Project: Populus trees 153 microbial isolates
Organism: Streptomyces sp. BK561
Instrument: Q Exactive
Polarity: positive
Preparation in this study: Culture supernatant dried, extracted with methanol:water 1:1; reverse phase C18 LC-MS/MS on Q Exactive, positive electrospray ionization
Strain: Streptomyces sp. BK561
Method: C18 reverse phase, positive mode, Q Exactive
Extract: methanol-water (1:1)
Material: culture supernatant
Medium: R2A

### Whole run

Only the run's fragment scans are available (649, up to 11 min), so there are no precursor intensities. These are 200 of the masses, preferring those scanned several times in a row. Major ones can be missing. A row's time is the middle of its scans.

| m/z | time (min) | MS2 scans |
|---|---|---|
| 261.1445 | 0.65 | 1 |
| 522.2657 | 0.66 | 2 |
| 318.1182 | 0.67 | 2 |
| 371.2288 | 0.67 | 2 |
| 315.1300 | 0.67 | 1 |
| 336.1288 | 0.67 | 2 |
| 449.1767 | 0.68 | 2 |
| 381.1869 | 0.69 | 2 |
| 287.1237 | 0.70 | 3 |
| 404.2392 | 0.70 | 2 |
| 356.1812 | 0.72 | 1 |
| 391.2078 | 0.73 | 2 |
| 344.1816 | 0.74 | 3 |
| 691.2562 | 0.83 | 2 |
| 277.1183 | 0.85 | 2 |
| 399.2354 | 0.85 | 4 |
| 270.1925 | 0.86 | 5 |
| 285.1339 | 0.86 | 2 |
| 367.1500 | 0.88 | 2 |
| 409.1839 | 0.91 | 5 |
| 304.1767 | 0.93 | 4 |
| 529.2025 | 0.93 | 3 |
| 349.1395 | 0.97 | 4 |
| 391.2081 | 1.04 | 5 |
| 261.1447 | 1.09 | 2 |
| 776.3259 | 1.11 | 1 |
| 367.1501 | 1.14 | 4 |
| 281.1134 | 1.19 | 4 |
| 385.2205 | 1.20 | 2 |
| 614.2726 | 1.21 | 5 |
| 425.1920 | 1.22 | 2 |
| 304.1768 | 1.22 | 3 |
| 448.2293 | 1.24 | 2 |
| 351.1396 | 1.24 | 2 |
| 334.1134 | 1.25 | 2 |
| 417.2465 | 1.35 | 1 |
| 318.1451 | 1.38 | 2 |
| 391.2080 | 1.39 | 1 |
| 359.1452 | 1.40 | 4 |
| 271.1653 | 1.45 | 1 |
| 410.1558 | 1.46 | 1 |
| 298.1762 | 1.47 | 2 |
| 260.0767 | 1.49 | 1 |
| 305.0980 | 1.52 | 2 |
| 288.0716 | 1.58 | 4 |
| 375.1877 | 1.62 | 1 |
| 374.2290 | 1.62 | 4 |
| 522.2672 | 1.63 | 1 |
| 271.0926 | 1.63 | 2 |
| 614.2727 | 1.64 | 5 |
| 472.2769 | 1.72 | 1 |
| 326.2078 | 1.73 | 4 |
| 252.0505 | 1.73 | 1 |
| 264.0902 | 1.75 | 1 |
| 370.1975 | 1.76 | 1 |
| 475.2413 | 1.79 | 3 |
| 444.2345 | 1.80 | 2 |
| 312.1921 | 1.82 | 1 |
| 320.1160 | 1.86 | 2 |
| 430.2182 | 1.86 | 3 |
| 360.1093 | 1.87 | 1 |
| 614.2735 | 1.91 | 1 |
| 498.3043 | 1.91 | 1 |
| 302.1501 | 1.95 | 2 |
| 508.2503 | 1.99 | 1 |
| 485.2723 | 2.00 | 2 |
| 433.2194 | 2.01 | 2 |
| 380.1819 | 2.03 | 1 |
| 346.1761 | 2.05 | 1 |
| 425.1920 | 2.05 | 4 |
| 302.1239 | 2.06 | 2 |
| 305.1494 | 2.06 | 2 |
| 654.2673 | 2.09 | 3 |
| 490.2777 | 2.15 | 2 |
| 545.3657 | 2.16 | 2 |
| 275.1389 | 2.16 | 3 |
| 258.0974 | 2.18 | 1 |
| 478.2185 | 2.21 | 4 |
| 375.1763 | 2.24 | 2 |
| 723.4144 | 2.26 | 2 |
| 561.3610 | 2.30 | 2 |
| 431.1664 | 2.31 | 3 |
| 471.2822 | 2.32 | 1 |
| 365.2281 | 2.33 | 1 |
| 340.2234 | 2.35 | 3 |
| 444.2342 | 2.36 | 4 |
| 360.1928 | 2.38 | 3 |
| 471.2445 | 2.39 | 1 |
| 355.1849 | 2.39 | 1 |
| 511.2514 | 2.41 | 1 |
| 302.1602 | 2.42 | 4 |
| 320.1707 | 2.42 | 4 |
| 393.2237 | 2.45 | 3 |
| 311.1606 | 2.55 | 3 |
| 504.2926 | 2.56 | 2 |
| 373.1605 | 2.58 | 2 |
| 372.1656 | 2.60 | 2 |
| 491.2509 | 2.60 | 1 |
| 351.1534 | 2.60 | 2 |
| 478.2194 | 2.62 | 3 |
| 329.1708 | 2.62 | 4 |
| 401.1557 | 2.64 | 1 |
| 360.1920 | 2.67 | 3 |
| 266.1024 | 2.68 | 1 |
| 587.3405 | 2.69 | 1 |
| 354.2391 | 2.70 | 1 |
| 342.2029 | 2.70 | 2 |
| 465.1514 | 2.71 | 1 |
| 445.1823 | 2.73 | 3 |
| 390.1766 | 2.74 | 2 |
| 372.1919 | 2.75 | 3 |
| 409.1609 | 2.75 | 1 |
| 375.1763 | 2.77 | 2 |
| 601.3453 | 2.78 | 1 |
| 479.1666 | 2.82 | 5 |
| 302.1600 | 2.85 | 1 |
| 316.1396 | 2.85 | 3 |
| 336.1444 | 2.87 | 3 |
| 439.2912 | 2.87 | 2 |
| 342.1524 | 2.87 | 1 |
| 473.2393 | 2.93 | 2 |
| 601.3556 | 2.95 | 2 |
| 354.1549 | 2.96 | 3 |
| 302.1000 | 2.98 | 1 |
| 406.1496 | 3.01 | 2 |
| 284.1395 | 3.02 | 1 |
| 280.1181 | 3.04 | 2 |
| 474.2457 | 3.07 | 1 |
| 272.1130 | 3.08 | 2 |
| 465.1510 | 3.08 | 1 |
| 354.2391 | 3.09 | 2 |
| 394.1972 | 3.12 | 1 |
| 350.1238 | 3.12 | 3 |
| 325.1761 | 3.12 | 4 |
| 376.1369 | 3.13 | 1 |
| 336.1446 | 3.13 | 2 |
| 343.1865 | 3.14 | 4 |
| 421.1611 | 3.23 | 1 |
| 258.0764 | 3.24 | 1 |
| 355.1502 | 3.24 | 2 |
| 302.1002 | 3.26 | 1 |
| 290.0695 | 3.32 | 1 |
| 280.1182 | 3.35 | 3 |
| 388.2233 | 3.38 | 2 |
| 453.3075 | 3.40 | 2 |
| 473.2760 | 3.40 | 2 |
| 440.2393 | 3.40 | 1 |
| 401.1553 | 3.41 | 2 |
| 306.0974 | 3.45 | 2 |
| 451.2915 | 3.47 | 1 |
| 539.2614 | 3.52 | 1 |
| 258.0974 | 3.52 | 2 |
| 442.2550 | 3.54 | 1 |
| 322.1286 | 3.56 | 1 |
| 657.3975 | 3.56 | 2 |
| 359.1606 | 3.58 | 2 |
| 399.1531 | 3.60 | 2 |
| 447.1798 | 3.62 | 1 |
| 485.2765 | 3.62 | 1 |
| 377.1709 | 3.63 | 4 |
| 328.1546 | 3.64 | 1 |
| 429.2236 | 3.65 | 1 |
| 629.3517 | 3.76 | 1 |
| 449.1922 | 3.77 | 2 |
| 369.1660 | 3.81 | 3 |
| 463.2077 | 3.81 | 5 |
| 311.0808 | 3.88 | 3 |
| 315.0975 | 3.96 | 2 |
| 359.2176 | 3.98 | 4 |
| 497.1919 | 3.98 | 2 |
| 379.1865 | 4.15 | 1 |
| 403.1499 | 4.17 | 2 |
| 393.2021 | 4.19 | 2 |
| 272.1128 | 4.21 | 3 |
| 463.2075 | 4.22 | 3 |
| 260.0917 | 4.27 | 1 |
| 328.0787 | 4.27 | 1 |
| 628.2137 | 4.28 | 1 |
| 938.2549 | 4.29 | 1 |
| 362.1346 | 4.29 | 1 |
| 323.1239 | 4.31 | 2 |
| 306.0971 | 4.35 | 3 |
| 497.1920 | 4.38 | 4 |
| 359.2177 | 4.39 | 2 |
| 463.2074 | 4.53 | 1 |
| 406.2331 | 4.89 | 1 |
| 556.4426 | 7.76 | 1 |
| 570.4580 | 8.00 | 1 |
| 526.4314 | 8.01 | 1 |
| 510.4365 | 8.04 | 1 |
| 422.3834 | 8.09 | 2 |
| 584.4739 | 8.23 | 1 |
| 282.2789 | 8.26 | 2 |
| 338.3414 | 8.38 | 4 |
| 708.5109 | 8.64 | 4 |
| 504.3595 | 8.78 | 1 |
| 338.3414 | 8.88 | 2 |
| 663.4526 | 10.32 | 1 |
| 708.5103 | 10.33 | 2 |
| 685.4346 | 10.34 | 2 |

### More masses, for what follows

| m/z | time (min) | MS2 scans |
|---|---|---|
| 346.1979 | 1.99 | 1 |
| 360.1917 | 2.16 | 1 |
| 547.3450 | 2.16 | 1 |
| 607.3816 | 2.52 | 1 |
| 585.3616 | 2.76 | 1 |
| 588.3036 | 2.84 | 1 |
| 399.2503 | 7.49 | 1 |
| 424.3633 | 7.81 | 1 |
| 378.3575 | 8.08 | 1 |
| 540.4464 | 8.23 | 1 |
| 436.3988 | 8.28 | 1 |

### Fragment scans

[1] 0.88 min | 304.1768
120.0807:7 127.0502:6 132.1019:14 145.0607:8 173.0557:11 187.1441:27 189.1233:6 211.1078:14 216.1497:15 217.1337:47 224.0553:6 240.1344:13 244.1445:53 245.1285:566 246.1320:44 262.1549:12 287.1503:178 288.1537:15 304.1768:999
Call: Tentatively N=C(N)NCCCC1NC(=O)C(Cc2ccccc2)NC1=O or a related isomer (C15H21N5O2, [M+H]+). Likely class: Carboxylic acids and derivatives.
Assigned peaks:
304.1768 precursor
287.1503 C15H19N4O2+ (loss of NH3)
245.1285 C14H17N2O2+ (loss of CH5N3)
244.1445 C14H18N3O+ (loss of CH4N2O)
217.1337 C13H17N2O+ (loss of C2H5N3O)
187.1441 C9H19N2O2+

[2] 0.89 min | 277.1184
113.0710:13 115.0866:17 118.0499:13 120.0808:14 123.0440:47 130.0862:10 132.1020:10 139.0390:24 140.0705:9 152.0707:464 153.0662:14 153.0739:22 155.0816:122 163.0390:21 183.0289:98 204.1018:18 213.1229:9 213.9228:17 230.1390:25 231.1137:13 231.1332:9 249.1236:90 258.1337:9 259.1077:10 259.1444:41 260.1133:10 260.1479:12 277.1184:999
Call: [M+H]+ of C14H16N2O4; probably JS-3, O=C1NC(Cc2ccc(O)c(O)c2)C(=O)N2CCCC12 or a near isomer. Likely class: Carboxylic acids and derivatives.
Assigned peaks:
277.1184 precursor
249.1236 C13H17N2O3+ (loss of CO)
163.0390 C9H7O3+
155.0816 C7H11N2O2+
152.0707 C8H10NO2+
139.0390 C7H7O3+
123.0440 C7H7O2+

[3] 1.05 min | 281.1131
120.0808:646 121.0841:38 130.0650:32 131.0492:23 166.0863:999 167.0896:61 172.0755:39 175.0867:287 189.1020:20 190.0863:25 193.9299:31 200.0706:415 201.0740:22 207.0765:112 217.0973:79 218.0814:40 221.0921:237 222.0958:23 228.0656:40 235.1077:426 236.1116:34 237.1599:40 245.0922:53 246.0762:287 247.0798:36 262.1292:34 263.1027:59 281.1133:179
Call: Asp-Phe, C13H16N2O5, [M+H]+, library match (level 2). SMILES NC(CC(=O)O)C(O)=NC(Cc1ccccc1)C(=O)O. Compound class: Organic acids and derivatives / Carboxylic acids and derivatives.
Assigned peaks:
281.1133 precursor
263.1027 C13H15N2O4+ (loss of H2O)
246.0762 C13H12NO4+ (loss of H2O + NH3)
245.0922 C13H13N2O3+ (loss of 2 H2O)
235.1077 C12H15N2O3+ (loss of CH2O2)
228.0656 C13H10NO3+ (loss of 2 H2O + NH3)
221.0921 C11H13N2O3+ (piece *C(N)C(O)=NC(Cc1ccccc1)C(=O)O)
218.0814 C12H12NO3+ (loss of CH5NO2)
217.0973 C12H13N2O2+ (loss of CH2O2 + H2O)
200.0706 C12H10NO2+
190.0863 C11H12NO2+ (loss of C2H5NO3)
189.1020 C11H13N2O+ (loss of C2H4O4)
175.0867 C10H11N2O+
172.0755 C11H10NO+
166.0863 C9H12NO2+
131.0492 C9H7O+
130.0650 C9H8N+

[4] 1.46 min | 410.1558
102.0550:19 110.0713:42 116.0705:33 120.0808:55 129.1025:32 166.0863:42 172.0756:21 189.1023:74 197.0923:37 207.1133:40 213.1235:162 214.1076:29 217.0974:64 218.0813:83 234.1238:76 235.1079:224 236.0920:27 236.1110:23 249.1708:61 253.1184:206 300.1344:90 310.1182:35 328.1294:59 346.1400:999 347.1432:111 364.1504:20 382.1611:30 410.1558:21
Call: Tentatively Asp-Phe-Glu, NC(CC(=O)O)C(=O)NC(Cc1ccccc1)C(=O)NC(CCC(=O)O)C(=O)O or a related isomer (C18H23N3O8, [M+H]+). Likely class: Polypeptides.
Assigned peaks:
410.1558 precursor
346.1400 C17H20N3O5+ (loss of CH2O2 + H2O)
328.1294 C17H18N3O4+
300.1344 C16H18N3O3+
253.1184 C12H17N2O4+
235.1079 C12H15N2O3+
234.1238 C12H16N3O2+
218.0813 C12H12NO3+
217.0974 C12H13N2O2+
213.1235 C10H17N2O3+
207.1133 C11H15N2O2+
189.1023 C11H13N2O+
166.0863 C9H12NO2+
110.0713 C5H8N3+

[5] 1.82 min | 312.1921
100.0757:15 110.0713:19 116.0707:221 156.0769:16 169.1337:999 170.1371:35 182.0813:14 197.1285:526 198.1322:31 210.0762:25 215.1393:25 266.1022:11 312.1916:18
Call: Tentatively Pro-Val-Pro, CC(C)C(NC(=O)C1CCCN1)C(=O)N1CCCC1C(=O)O or a related isomer (C15H25N3O4, [M+H]+). Likely class: Carboxylic acids and derivatives.
Assigned peaks:
312.1916 precursor
197.1285 C10H17N2O2+
169.1337 C9H17N2O+
116.0707 C5H10NO2+
Candidates for C15H25N3O4 [M+H]+, with the chance of each:
Pro-Val-Pro, CC(C)C(NC(=O)C1CCCN1)C(=O)N1CCCC1C(=O)O, p=0.30
Val-pro-pro, CC(C)C(N)C(=O)N1CCCC1C(=O)N1CCCC1C(=O)O, p=0.11
other, p=0.59

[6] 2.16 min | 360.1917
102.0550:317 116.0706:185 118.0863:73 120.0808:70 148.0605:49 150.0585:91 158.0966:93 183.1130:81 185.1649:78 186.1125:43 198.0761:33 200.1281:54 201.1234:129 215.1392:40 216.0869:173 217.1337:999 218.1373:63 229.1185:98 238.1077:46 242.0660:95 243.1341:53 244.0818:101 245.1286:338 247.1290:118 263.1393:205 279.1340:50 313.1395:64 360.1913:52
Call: Tentatively Pro-Phe-Pro, O=C(NC(Cc1ccccc1)C(=O)N1CCCC1C(=O)O)C1CCCN1 or a related isomer (C19H25N3O4, [M+H]+). Likely class: Polypeptides.
Assigned peaks:
360.1913 precursor
279.1340 C14H19N2O4+ (loss of C5H7N)
263.1393 C14H19N2O3+ (loss of C5H7NO)
245.1286 C14H17N2O2+
243.1341 C11H19N2O4+
238.1077 C12H16NO4+
229.1185 C10H17N2O4+
217.1337 C13H17N2O+
215.1392 C10H19N2O3+
201.1234 C9H17N2O3+
200.1281 C10H18NO3+
186.1125 C9H16NO3+
185.1649 C10H21N2O+
183.1130 C9H15N2O2+
158.0966 C11H12N+
148.0605 C5H10NO4+
118.0863 C5H12NO2+
116.0706 C5H10NO2+
102.0550 C4H8NO2+

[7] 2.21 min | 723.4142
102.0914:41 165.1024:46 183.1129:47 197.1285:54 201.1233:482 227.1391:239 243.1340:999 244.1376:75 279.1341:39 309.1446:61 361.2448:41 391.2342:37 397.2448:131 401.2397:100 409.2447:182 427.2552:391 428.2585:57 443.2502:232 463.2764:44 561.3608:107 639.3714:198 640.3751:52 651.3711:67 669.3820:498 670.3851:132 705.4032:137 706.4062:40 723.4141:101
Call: Tentatively CC(=O)N(O)CCCCCNC(=O)CCC(=O)N(O)CCCCCNC(=O)CCC(=O)N(O)CCCCCNCC1(O)OC(CO)C(O)C1O or a related isomer (C31H58N6O13, [M+H]+). Likely class: Organooxygen compounds.
Assigned peaks:
723.4141 precursor
705.4032 C31H57N6O12+ (loss of H2O)
669.3820 C31H53N6O10+ (loss of 3 H2O)
561.3608 C25H49N6O8+
463.2764 C20H39N4O8+
361.2448 C16H33N4O5+
309.1446 C15H21N2O5+
243.1340 C11H19N2O4+
227.1391 C11H19N2O3+
201.1233 C9H17N2O3+
197.1285 C10H17N2O2+
183.1129 C9H15N2O2+
165.1024 C9H13N2O+
102.0914 C5H12NO+
Candidates for C31H58N6O13 [M+H]+, with the chance of each:
CC(=O)N(O)CCCCCNC(=O)CCC(=O)N(O)CCCCCNC(=O)CCC(=O)N(O)CCCCCNCC1(O)OC(CO)C(O)C1O, p=0.39
other, p=0.61

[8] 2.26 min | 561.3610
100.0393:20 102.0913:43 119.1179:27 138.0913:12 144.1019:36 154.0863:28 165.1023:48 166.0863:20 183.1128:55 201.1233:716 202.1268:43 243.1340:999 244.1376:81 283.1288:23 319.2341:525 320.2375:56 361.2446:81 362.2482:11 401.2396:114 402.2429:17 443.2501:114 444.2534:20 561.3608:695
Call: Level 2: deferoxamine | C25H48N6O8 | [M+H]+ | CC(=O)N(O)CCCCCNC(=O)CCC(=O)N(O)CCCCCNC(=O)CCC(=O)N(O)CCCCCN. Class: Carboxylic acids and derivatives.
Assigned peaks:
561.3608 precursor
443.2501 C20H35N4O7+
401.2396 C18H33N4O6+
361.2446 C16H33N4O5+
319.2341 C14H31N4O4+ (piece *N(O)CCCCCNC(=O)CCC(=O)N(O)CCCCCN)
283.1288 C13H19N2O5+
243.1340 C11H19N2O4+ (piece *C(=O)CCC(=O)NCCCCCN(O)C(C)=O)
201.1233 C9H17N2O3+
183.1128 C9H15N2O2+
166.0863 C9H12NO2+
165.1023 C9H13N2O+
154.0863 C8H12NO2+
144.1019 C7H14NO2+ (piece *CCCCCN(O)C(C)=O)
138.0913 C8H12NO+
119.1179 C5H15N2O+ (piece *N(O)CCCCCN)
102.0913 C5H12NO+
100.0393 C4H6NO2+

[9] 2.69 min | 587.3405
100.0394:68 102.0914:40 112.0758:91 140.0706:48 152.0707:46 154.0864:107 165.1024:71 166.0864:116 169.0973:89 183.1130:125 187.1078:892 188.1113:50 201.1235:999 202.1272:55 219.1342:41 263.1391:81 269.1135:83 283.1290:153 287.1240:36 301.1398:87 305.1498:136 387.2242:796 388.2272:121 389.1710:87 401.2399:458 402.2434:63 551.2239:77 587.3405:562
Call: [M+H]+, C26H46N6O9, O=C1CCC(=O)N(O)CCCCCNC(=O)CCC(=O)N(O)CCCCNC(=O)CCC(=O)N(O)CCCCCN1, desmethylenylnocardamine [level 2]. (Macrolactams).
Assigned peaks:
587.3405 precursor
401.2399 C18H33N4O6+
387.2242 C17H31N4O6+
287.1240 C12H19N2O6+
283.1290 C13H19N2O5+
269.1135 C12H17N2O5+
219.1342 C9H19N2O4+
201.1235 C9H17N2O3+
187.1078 C8H15N2O3+
183.1130 C9H15N2O2+
169.0973 C8H13N2O2+
166.0864 C9H12NO2+
165.1024 C9H13N2O+
154.0864 C8H12NO2+
152.0707 C8H10NO2+
140.0706 C7H10NO2+
102.0914 C5H12NO+
100.0394 C4H6NO2+

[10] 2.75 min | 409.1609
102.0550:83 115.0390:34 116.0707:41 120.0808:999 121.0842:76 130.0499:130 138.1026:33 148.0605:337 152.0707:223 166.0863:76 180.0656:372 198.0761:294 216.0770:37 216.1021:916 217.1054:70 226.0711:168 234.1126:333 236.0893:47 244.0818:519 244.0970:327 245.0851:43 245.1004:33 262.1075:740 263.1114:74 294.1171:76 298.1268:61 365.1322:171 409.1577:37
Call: Tentatively O=C(O)CCCC(=O)NC(CCC(=O)O)C(=O)NC(Cc1ccccc1)C(=O)O or a related isomer (C19H24N2O8, [M+H]+). Likely class: Carboxylic acids and derivatives.
Assigned peaks:
409.1577 precursor
262.1075 C14H16NO4+
244.0970 C14H14NO3+
244.0818 C10H14NO6+
234.1126 C13H16NO3+
226.0711 C10H12NO5+
216.1021 C13H14NO2+
198.0761 C9H12NO4+
180.0656 C9H10NO3+
166.0863 C9H12NO2+
152.0707 C8H10NO2+
148.0605 C5H10NO4+
130.0499 C5H8NO3+
116.0707 C5H10NO2+
102.0550 C4H8NO2+
Candidates for C19H24N2O8 [M+H]+, with the chance of each:
O=C(O)CCCC(=O)NC(CCC(=O)O)C(=O)NC(Cc1ccccc1)C(=O)O, p=0.33
other, p=0.67

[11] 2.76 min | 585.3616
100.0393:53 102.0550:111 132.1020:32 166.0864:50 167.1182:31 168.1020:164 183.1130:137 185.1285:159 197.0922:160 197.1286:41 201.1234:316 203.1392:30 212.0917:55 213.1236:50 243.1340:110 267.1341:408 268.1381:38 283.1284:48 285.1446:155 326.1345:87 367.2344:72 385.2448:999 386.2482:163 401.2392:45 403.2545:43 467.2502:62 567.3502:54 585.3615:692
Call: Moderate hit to dehydroxynocardamine, O=C1CCC(=O)NCCCCCN(O)C(=O)CCC(=O)NCCCCCN(O)C(=O)CCC(=O)NCCCCCN1; C27H48N6O8 as [M+H]+. The formula is firmer than the structure. Belongs to Macrolactams.
Assigned peaks:
585.3615 precursor
467.2502 C22H35N4O7+
403.2545 C18H35N4O6+
401.2392 C18H33N4O6+
385.2448 C18H33N4O5+
367.2344 C18H31N4O4+
285.1446 C13H21N2O5+
283.1284 C13H19N2O5+
267.1341 C13H19N2O4+
203.1392 C9H19N2O3+
201.1234 C9H17N2O3+
185.1285 C9H17N2O2+
183.1130 C9H15N2O2+
168.1020 C9H14NO2+
167.1182 C9H15N2O+
166.0864 C9H12NO2+
100.0393 C4H6NO2+

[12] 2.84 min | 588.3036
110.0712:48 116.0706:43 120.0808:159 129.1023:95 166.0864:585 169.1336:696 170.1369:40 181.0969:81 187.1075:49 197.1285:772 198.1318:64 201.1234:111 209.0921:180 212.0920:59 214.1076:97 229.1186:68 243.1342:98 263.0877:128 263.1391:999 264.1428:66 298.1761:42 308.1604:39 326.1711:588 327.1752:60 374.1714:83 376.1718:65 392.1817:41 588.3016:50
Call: [M+H]+ of C29H41N5O8; probably CC(C)C(NC(=O)C1CCCN1)C(=O)NC(CCC(=O)O)C(=O)N1CCCC1C(=O)NC(Cc1ccccc1)C(=O)O or a near isomer. Likely class: Polypeptides.
Assigned peaks:
588.3016 precursor
392.1817 C19H26N3O6+
376.1718 C15H26N3O8+
374.1714 C19H24N3O5+
326.1711 C15H24N3O5+
298.1761 C14H24N3O4+
263.1391 C14H19N2O3+
263.0877 C9H15N2O7+
243.1342 C11H19N2O4+
229.1186 C10H17N2O4+
214.1076 C10H16NO4+
212.0920 C10H14NO4+
209.0921 C10H13N2O3+
201.1234 C9H17N2O3+
197.1285 C10H17N2O2+
187.1075 C8H15N2O3+
181.0969 C9H13N2O2+
169.1336 C9H17N2O+
166.0864 C9H12NO2+
129.1023 C6H13N2O+
116.0706 C5H10NO2+
110.0712 C5H8N3+

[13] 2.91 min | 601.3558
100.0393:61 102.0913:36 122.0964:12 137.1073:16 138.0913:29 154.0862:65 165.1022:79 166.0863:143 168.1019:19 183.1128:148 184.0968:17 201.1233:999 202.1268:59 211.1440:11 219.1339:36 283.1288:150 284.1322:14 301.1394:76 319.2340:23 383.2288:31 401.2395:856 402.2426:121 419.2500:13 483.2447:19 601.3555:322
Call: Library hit: deferrioxamine E; C27H48N6O9; [M+H]+; O=C1CCC(=O)N(O)CCCCCNC(=O)CCC(=O)N(O)CCCCCNC(=O)CCC(=O)N(O)CCCCCN1. Compound class: Phenylpropanoids and polyketides > Macrolactams.
Assigned peaks:
601.3555 precursor
483.2447 C22H35N4O8+
419.2500 C18H35N4O7+
401.2395 C18H33N4O6+
319.2340 C14H31N4O4+
301.1394 C13H21N2O6+
283.1288 C13H19N2O5+
219.1339 C9H19N2O4+
201.1233 C9H17N2O3+
183.1128 C9H15N2O2+
168.1019 C9H14NO2+
166.0863 C9H12NO2+
165.1022 C9H13N2O+
154.0862 C8H12NO2+
138.0913 C8H12NO+
102.0913 C5H12NO+
100.0393 C4H6NO2+

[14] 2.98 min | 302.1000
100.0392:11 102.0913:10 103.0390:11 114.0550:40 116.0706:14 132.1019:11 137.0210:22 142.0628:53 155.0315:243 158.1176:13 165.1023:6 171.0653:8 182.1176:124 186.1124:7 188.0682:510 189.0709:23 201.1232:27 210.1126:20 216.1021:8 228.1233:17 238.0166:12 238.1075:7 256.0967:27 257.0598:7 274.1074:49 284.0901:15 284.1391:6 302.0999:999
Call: Tentatively 5-[[(1S)-1-carboxy-2-phenylethyl]amino]-5-oxopentanoic acid, O=C(O)CCCC(=O)NC(Cc1ccccc1)C(=O)O or a related isomer (C14H17NO5, [M+Na]+). Likely class: Carboxylic acids and derivatives.
Assigned peaks:
302.0999 precursor
188.0682 C9H11NNaO2+
182.1176 C10H16NO2+
155.0315 C5H8NaO4+
142.0628 C8H9NNa+
137.0210 C5H6NaO3+
114.0550 C5H8NO2+

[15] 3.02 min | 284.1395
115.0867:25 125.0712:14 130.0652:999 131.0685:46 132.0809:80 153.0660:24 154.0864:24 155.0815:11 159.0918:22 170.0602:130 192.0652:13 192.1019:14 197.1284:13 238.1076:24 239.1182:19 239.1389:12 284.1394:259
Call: Neutral formula C16H17N3O2 ([M+H]+); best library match cyclo(L-Trp-L-Pro), SMILES c1ccc2[nH]cc(CC3NC(=O)C4CCCN4C3=O)c2c1. Compound class: Organic acids and derivatives > Carboxylic acids and derivatives.
Assigned peaks:
284.1394 precursor
239.1182 C15H15N2O+ (loss of CH3NO)
170.0602 C11H8NO+
159.0918 C10H11N2+ tryptophan immonium
155.0815 C7H11N2O2+ (piece *C1NC(=O)C2CCCN2C1=O)
153.0660 C7H9N2O2+ (piece *C1NC(=O)C2CCCN2C1=O)
132.0809 C9H10N+ (piece *Cc1c[nH]c2ccccc12)
130.0652 C9H8N+ indolylmethyl (quinolinium)
125.0712 C6H9N2O+
115.0867 C5H11N2O+

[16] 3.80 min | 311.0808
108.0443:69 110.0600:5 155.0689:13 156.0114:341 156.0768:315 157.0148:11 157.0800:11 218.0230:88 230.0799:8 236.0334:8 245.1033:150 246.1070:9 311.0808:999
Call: [M+H]+, C12H14N4O4S, COc1cc(NS(=O)(=O)c2ccc(N)cc2)nc(OC)n1, Sulfadimethoxine [level 2]. Compound class: Benzene and substituted derivatives.
Assigned peaks:
311.0808 precursor
245.1033 C12H13N4O2+ (loss of H2O2S)
218.0230 C6H8N3O4S+ (piece *S(=O)(=O)Nc1cc(OC)nc(OC)n1)
156.0768 C6H10N3O2+ (piece *Nc1cc(OC)nc(OC)n1)
156.0114 C6H6NO2S+ (piece *S(=O)(=O)c1ccc(N)cc1)
108.0443 C6H6NO+

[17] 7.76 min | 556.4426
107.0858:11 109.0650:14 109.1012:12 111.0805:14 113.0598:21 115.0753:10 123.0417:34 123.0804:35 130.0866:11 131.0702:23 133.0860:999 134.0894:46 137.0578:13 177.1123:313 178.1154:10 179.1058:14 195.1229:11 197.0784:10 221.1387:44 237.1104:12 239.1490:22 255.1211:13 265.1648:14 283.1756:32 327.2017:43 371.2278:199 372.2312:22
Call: Tentatively Octaethylene glycol monododecyl ether, CCCCCCCCCCCCOCCOCCOCCOCCOCCOCCOCCOCCO or a related isomer (C28H58O9, [M+NH4]+). Likely class: Organooxygen compounds.
Assigned peaks:
371.2278 C16H35O9+
327.2017 C14H31O8+
221.1387 C10H21O5+
177.1123 C8H17O4+
133.0860 C6H13O3+

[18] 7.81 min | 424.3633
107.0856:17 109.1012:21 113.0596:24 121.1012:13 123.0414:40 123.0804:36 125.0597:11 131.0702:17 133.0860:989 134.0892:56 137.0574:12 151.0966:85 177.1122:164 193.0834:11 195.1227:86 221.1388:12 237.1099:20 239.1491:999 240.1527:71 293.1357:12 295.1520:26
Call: [M+NH4]+ of C22H46O6; probably Laureth-5, CCCCCCCCCCCCOCCOCCOCCOCCOCCO or a near isomer. Likely class: Organooxygen compounds.
Assigned peaks:
239.1491 C10H23O6+
195.1227 C8H19O5+
151.0966 C6H15O4+
Candidates for C22H46O6 [M+NH4]+, with the chance of each:
Laureth-5, CCCCCCCCCCCCOCCOCCOCCOCCOCCO, p=0.44
CCCCCCCCCCC(C)OCCOCCOCCOCCOCCO, p=0.17
CCCCCCCCCC(CC)OCCOCCOCCOCCOCCO, p=0.04
CCCCCCCC(CCCC)OCCOCCOCCOCCOCCO, p=0.03
other, p=0.32

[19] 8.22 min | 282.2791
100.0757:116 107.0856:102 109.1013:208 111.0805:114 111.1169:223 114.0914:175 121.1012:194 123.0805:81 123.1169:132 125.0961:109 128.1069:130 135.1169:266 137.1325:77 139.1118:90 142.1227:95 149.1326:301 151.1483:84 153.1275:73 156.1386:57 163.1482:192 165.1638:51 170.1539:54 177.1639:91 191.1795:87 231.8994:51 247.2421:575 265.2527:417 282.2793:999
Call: A weak lead: FA 18:1 amide, C18H35NO, [M+H]+.
Assigned peaks:
282.2793 precursor
265.2527 C18H33O+ (loss of NH3)
247.2421 C18H31+ (loss of H2O + NH3)
170.1539 C10H20NO+
165.1638 C12H21+
156.1386 C9H18NO+
153.1275 C10H17O+
151.1483 C11H19+
149.1326 C11H17+
142.1227 C8H16NO+
139.1118 C9H15O+
137.1325 C10H17+
135.1169 C10H15+
128.1069 C7H14NO+
125.0961 C8H13O+
123.1169 C9H15+
123.0805 C8H11O+
121.1012 C9H13+
114.0914 C6H12NO+
111.1169 C8H15+
111.0805 C7H11O+
109.1013 C8H13+
107.0856 C8H11+
100.0757 C5H10NO+

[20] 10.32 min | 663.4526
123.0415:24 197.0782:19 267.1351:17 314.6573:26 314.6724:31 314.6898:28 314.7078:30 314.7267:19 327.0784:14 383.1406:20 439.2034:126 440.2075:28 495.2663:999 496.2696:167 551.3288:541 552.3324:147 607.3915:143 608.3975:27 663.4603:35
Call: Putatively Tris(2,4-di-tert-butylphenyl)phosphate (C42H63O4P, [M+H]+): CC(C)(C)c1ccc(OP(=O)(Oc2ccc(C(C)(C)C)cc2C(C)(C)C)Oc2ccc(C(C)(C)C)cc2C(C)(C)C)c(C(C)(C)C)c1. Belongs to Organic acids and derivatives / Organic phosphoric acids and derivatives.
Assigned peaks:
663.4603 precursor
607.3915 C38H56O4P+ (loss of C4H8)
551.3288 C34H48O4P+
495.2663 C30H40O4P+
439.2034 C26H32O4P+
383.1406 C22H24O4P+

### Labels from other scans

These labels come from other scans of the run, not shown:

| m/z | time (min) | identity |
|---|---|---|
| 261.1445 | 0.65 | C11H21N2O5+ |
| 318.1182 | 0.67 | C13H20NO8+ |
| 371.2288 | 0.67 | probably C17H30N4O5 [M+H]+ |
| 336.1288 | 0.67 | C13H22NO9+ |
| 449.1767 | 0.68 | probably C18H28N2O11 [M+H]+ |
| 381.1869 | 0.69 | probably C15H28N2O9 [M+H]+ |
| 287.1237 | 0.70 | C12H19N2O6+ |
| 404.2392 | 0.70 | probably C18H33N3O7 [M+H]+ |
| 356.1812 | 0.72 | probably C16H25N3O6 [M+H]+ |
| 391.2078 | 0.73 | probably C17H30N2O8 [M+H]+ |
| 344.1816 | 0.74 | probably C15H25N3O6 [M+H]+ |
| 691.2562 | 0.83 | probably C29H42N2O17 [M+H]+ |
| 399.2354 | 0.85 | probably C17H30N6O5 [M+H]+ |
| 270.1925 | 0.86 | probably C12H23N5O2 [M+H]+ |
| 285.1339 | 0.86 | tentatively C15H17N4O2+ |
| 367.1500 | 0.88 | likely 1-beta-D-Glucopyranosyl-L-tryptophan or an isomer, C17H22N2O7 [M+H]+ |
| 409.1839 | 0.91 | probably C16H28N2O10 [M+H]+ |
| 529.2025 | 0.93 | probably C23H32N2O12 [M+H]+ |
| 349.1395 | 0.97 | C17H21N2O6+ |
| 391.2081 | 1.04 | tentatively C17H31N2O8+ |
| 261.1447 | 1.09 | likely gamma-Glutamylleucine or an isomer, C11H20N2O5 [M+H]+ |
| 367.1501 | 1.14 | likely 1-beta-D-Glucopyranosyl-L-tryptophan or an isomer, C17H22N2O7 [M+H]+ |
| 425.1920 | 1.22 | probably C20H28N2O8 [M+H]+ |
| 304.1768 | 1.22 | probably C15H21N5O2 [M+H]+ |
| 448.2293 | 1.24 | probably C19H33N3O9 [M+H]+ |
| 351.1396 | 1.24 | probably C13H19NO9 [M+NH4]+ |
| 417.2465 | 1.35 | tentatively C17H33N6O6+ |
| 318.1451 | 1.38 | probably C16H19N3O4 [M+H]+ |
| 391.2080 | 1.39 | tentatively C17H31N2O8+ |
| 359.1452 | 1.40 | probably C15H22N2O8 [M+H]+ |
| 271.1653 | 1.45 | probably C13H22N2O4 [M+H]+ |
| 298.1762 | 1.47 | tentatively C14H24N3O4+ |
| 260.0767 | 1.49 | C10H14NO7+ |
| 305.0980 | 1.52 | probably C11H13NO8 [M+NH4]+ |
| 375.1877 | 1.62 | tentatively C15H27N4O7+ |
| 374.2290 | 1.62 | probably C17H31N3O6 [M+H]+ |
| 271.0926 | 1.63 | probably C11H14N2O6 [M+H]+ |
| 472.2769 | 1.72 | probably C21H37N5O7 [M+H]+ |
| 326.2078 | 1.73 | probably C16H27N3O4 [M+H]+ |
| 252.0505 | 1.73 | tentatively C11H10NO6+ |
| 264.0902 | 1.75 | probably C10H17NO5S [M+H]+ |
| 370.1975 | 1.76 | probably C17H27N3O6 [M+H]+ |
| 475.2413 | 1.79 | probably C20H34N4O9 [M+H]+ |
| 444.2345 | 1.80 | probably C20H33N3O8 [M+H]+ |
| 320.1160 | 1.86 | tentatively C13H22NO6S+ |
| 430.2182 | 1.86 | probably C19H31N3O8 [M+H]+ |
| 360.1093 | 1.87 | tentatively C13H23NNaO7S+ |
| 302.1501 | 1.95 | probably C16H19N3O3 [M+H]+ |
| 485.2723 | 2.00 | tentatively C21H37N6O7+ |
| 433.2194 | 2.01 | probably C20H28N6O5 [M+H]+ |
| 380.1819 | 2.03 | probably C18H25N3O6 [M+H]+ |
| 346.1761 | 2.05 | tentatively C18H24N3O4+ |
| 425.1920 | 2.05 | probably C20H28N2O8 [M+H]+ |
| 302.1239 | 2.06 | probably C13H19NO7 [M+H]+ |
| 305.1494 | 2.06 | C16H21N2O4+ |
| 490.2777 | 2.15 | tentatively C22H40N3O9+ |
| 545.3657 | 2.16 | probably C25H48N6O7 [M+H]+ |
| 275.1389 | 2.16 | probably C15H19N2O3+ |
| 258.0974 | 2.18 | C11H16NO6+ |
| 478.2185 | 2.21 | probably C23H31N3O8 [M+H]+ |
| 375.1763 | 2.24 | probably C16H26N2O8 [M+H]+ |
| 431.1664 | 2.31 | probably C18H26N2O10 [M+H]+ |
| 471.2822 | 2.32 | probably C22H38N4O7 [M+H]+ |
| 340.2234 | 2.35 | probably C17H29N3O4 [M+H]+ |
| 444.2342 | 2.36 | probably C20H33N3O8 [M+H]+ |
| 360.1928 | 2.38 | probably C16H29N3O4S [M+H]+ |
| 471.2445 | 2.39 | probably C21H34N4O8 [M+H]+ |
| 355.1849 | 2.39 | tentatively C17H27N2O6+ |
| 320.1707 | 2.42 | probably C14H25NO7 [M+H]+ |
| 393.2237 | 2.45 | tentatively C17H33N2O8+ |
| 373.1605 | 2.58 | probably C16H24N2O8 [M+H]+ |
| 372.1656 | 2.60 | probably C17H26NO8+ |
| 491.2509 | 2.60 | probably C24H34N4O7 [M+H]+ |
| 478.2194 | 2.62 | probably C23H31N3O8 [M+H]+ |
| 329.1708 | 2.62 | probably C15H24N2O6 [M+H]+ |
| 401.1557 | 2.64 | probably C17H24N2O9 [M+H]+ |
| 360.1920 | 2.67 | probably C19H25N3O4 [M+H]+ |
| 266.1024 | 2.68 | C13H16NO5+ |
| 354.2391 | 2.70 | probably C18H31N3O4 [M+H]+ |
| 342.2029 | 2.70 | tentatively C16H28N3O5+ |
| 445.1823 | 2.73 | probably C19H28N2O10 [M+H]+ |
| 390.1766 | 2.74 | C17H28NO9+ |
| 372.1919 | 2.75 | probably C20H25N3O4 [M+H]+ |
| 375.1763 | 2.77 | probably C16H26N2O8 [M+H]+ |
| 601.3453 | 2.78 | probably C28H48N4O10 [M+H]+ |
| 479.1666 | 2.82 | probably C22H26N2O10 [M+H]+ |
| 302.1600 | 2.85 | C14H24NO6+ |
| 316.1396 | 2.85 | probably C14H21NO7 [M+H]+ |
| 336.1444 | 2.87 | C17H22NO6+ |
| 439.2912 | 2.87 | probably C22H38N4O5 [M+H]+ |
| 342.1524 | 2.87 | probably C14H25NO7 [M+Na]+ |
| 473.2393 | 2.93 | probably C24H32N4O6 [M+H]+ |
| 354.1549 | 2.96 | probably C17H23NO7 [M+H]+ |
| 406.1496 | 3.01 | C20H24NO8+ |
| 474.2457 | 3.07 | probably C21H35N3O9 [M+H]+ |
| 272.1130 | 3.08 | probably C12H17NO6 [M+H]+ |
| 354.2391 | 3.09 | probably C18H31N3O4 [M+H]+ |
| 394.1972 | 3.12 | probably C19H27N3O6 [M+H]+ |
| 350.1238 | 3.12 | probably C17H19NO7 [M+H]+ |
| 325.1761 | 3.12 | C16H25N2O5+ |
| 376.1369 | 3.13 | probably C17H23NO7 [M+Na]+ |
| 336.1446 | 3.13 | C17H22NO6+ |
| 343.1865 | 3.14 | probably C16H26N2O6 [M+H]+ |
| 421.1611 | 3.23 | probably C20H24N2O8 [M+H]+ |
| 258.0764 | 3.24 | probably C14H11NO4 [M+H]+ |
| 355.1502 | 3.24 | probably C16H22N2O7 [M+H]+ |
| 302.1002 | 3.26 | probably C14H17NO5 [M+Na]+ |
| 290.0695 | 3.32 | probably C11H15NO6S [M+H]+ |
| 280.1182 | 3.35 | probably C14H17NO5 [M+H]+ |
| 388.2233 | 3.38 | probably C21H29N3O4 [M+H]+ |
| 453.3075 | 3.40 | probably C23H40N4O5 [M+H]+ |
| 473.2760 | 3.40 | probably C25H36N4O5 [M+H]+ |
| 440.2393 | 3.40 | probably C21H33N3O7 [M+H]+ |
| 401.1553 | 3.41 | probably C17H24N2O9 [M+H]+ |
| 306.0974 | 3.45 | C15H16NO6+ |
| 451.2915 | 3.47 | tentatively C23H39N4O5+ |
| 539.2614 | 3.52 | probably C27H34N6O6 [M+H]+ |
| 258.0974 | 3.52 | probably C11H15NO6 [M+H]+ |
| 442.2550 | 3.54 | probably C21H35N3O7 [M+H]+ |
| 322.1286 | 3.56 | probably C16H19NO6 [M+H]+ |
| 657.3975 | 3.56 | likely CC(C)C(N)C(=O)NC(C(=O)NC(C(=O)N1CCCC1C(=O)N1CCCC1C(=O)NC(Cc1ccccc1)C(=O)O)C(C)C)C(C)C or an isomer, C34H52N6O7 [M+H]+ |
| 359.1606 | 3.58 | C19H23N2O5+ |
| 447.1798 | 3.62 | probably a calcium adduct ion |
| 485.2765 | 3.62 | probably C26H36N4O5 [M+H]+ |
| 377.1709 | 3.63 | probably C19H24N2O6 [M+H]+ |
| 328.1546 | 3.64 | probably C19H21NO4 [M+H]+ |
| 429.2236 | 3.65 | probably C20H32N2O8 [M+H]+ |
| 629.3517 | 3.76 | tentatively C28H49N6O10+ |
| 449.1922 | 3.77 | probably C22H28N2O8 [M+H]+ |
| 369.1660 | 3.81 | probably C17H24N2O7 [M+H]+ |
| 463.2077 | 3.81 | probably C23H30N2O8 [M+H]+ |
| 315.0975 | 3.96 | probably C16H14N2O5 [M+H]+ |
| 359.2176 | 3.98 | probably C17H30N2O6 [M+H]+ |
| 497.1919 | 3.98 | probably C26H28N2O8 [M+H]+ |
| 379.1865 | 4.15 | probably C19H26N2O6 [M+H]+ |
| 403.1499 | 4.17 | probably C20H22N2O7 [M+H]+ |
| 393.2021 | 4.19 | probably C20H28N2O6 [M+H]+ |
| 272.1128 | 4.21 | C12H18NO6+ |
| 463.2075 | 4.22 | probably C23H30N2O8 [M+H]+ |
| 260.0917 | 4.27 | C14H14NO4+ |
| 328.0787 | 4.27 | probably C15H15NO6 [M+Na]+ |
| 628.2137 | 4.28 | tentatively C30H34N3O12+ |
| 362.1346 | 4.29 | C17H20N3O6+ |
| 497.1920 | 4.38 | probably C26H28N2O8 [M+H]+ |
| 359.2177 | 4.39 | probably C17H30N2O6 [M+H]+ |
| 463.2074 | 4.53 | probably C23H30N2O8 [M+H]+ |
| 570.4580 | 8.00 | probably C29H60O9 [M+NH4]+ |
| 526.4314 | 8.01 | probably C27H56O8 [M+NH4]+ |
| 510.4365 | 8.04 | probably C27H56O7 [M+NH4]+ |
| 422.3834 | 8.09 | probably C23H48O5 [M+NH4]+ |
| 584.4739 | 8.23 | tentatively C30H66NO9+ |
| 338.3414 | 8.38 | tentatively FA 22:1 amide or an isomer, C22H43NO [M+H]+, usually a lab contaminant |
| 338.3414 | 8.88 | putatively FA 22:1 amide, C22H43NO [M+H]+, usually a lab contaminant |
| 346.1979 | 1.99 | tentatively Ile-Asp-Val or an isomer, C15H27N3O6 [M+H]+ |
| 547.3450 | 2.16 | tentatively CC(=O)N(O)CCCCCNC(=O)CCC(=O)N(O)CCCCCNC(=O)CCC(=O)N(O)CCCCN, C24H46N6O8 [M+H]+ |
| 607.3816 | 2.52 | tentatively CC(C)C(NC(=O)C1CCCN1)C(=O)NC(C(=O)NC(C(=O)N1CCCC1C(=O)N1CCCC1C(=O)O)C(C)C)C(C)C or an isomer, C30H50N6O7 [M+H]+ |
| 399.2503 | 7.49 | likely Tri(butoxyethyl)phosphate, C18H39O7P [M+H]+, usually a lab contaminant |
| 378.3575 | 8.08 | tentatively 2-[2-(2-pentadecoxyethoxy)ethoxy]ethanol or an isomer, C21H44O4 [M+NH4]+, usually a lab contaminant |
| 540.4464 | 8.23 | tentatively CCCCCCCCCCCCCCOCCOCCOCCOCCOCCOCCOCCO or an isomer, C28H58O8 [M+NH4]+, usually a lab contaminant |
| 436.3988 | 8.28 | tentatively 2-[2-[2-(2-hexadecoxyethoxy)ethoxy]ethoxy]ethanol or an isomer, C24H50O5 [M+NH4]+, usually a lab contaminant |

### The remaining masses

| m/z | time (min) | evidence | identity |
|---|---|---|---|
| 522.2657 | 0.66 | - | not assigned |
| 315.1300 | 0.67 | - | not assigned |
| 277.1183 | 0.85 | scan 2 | likely JS-3 or an isomer, C14H16N2O4 [M+H]+ |
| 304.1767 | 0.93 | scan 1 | tentatively N=C(N)NCCCC1NC(=O)C(Cc2ccccc2)NC1=O or an isomer, C15H21N5O2 [M+H]+ |
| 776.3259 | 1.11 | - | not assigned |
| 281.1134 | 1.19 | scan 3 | putatively Asp-Phe, C13H16N2O5 [M+H]+ |
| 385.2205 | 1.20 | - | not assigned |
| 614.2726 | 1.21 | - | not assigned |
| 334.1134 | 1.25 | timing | probably [M+H]+ of the molecule that gives 351.1396 (C13H19NO9) |
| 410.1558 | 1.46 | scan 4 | tentatively Asp-Phe-Glu or an isomer, C18H23N3O8 [M+H]+ |
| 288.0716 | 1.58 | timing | probably [M+H]+ of the molecule that gives 305.0980 (C11H13NO8) |
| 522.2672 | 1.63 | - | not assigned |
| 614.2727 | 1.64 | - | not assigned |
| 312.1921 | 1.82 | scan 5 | tentatively Pro-Val-Pro or an isomer, C15H25N3O4 [M+H]+ |
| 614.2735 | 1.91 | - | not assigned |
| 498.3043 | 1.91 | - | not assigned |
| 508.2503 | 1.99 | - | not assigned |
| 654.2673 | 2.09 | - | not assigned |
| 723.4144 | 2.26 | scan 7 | tentatively CC(=O)N(O)CCCCCNC(=O)CCC(=O)N(O)CCCCCNC(=O)CCC(=O)N(O)CCCCCNCC1(O)OC(CO)C(O)C1O or an isomer, C31H58N6O13 [M+H]+ |
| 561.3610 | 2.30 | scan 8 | putatively deferoxamine, C25H48N6O8 [M+H]+ |
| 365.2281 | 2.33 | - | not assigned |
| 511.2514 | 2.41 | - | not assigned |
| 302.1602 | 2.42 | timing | probably [M+H-H2O]+ of the molecule that gives 320.1707 (C14H25NO7) |
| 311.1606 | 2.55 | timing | probably [M+H-H2O]+ of the molecule that gives 329.1708 (C15H24N2O6) |
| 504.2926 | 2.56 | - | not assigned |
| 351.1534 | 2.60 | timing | probably [M+Na]+ of the molecule that gives 329.1708 (C15H24N2O6) |
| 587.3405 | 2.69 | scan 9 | putatively desmethylenylnocardamine, C26H46N6O9 [M+H]+ |
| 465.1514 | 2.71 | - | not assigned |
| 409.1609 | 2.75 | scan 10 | tentatively O=C(O)CCCC(=O)NC(CCC(=O)O)C(=O)NC(Cc1ccccc1)C(=O)O or an isomer, C19H24N2O8 [M+H]+ |
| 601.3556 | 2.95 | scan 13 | putatively deferrioxamine E, C27H48N6O9 [M+H]+ |
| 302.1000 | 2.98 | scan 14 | tentatively 5-[[(1S)-1-carboxy-2-phenylethyl]amino]-5-oxopentanoic acid or an isomer, C14H17NO5 [M+Na]+ |
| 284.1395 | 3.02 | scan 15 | putatively cyclo(L-Trp-L-Pro), C16H17N3O2 [M+H]+ |
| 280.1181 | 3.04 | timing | probably [M+H]+ of the molecule that gives 302.1000 (C14H17NO5) |
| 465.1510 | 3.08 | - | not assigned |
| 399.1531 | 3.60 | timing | probably [M+Na]+ of the molecule that gives 377.1709 (C19H24N2O6) |
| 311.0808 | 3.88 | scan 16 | putatively Sulfadimethoxine, C12H14N4O4S [M+H]+, often an added standard |
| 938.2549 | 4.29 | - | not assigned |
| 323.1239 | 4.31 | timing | probably [M+NH4]+ of the molecule that gives 328.0787 (C15H15NO6) |
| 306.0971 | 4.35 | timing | probably [M+H]+ of the molecule that gives 328.0787 (C15H15NO6) |
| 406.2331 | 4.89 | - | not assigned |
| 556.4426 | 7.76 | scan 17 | tentatively Octaethylene glycol monododecyl ether or an isomer, C28H58O9 [M+NH4]+, usually a lab contaminant |
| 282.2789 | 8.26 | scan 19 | tentatively FA 18:1 amide, C18H35NO [M+H]+, usually a lab contaminant |
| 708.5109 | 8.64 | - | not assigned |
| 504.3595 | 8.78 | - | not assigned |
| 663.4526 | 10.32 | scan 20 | putatively Tris(2,4-di-tert-butylphenyl)phosphate, C42H63O4P [M+H]+, usually a lab contaminant |
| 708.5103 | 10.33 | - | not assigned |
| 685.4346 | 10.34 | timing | probably [M+Na]+ of the molecule that gives 663.4526 (putatively Tris(2,4-di-tert-butylphenyl)phosphate), usually a lab contaminant |
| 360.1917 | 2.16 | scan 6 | tentatively Pro-Phe-Pro or an isomer, C19H25N3O4 [M+H]+ |
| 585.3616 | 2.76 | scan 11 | tentatively dehydroxynocardamine or an isomer, C27H48N6O8 [M+H]+ |
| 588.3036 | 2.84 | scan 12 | likely CC(C)C(NC(=O)C1CCCN1)C(=O)NC(CCC(=O)O)C(=O)N1CCCC1C(=O)NC(Cc1ccccc1)C(=O)O or an isomer, C29H41N5O8 [M+H]+ |
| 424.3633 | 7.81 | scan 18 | likely Laureth-5 or an isomer, C22H46O6 [M+NH4]+, usually a lab contaminant |

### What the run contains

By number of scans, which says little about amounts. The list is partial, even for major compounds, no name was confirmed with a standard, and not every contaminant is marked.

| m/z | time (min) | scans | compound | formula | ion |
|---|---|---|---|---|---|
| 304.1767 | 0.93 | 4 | tentatively N=C(N)NCCCC1NC(=O)C(Cc2ccccc2)NC1=O or an isomer | C15H21N5O2 | [M+H]+ |
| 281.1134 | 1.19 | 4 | putatively Asp-Phe | C13H16N2O5 | [M+H]+ |
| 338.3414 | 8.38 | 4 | tentatively FA 22:1 amide or an isomer, usually a lab contaminant | C22H43NO | [M+H]+ |
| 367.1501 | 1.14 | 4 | likely 1-beta-D-Glucopyranosyl-L-tryptophan or an isomer | C17H22N2O7 | [M+H]+ |
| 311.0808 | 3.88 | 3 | putatively Sulfadimethoxine, often an added standard | C12H14N4O4S | [M+H]+ |
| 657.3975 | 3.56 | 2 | likely CC(C)C(N)C(=O)NC(C(=O)NC(C(=O)N1CCCC1C(=O)N1CCCC1C(=O)NC(Cc1ccccc1)C(=O)O)C(C)C)C(C)C or an isomer | C34H52N6O7 | [M+H]+ |
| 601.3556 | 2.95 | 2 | putatively deferrioxamine E | C27H48N6O9 | [M+H]+ |
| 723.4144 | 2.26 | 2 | tentatively CC(=O)N(O)CCCCCNC(=O)CCC(=O)N(O)CCCCCNC(=O)CCC(=O)N(O)CCCCCNCC1(O)OC(CO)C(O)C1O or an isomer | C31H58N6O13 | [M+H]+ |
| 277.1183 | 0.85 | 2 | likely JS-3 or an isomer | C14H16N2O4 | [M+H]+ |
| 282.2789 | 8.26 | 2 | tentatively FA 18:1 amide, usually a lab contaminant | C18H35NO | [M+H]+ |
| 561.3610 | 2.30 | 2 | putatively deferoxamine | C25H48N6O8 | [M+H]+ |
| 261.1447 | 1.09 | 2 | likely gamma-Glutamylleucine or an isomer | C11H20N2O5 | [M+H]+ |
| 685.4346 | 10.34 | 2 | putatively Tris(2,4-di-tert-butylphenyl)phosphate, usually a lab contaminant | C42H63O4P | probably [M+Na]+ |
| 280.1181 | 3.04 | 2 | tentatively 5-[[(1S)-1-carboxy-2-phenylethyl]amino]-5-oxopentanoic acid or an isomer | C14H17NO5 | probably [M+H]+ |
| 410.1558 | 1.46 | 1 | tentatively Asp-Phe-Glu or an isomer | C18H23N3O8 | [M+H]+ |
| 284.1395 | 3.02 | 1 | putatively cyclo(L-Trp-L-Pro) | C16H17N3O2 | [M+H]+ |
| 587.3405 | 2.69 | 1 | putatively desmethylenylnocardamine | C26H46N6O9 | [M+H]+ |
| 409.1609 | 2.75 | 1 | tentatively O=C(O)CCCC(=O)NC(CCC(=O)O)C(=O)NC(Cc1ccccc1)C(=O)O or an isomer | C19H24N2O8 | [M+H]+ |
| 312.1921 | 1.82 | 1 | tentatively Pro-Val-Pro or an isomer | C15H25N3O4 | [M+H]+ |
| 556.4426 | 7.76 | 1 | tentatively Octaethylene glycol monododecyl ether or an isomer, usually a lab contaminant | C28H58O9 | [M+NH4]+ |
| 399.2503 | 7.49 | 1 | likely Tri(butoxyethyl)phosphate, usually a lab contaminant | C18H39O7P | [M+H]+ |
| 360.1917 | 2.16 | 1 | tentatively Pro-Phe-Pro or an isomer | C19H25N3O4 | [M+H]+ |
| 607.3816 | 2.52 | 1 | tentatively CC(C)C(NC(=O)C1CCCN1)C(=O)NC(C(=O)NC(C(=O)N1CCCC1C(=O)N1CCCC1C(=O)O)C(C)C)C(C)C or an isomer | C30H50N6O7 | [M+H]+ |
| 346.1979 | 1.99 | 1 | tentatively Ile-Asp-Val or an isomer | C15H27N3O6 | [M+H]+ |
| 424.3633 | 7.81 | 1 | likely Laureth-5 or an isomer, usually a lab contaminant | C22H46O6 | [M+NH4]+ |
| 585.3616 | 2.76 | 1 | tentatively dehydroxynocardamine or an isomer | C27H48N6O8 | [M+H]+ |
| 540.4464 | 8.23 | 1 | tentatively CCCCCCCCCCCCCCOCCOCCOCCOCCOCCOCCOCCO or an isomer, usually a lab contaminant | C28H58O8 | [M+NH4]+ |
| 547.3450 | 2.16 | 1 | tentatively CC(=O)N(O)CCCCCNC(=O)CCC(=O)N(O)CCCCCNC(=O)CCC(=O)N(O)CCCCN | C24H46N6O8 | [M+H]+ |
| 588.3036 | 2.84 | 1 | likely CC(C)C(NC(=O)C1CCCN1)C(=O)NC(CCC(=O)O)C(=O)N1CCCC1C(=O)NC(Cc1ccccc1)C(=O)O or an isomer | C29H41N5O8 | [M+H]+ |
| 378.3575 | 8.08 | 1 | tentatively 2-[2-(2-pentadecoxyethoxy)ethoxy]ethanol or an isomer, usually a lab contaminant | C21H44O4 | [M+NH4]+ |
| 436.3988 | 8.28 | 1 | tentatively 2-[2-[2-(2-hexadecoxyethoxy)ethoxy]ethoxy]ethanol or an isomer, usually a lab contaminant | C24H50O5 | [M+NH4]+ |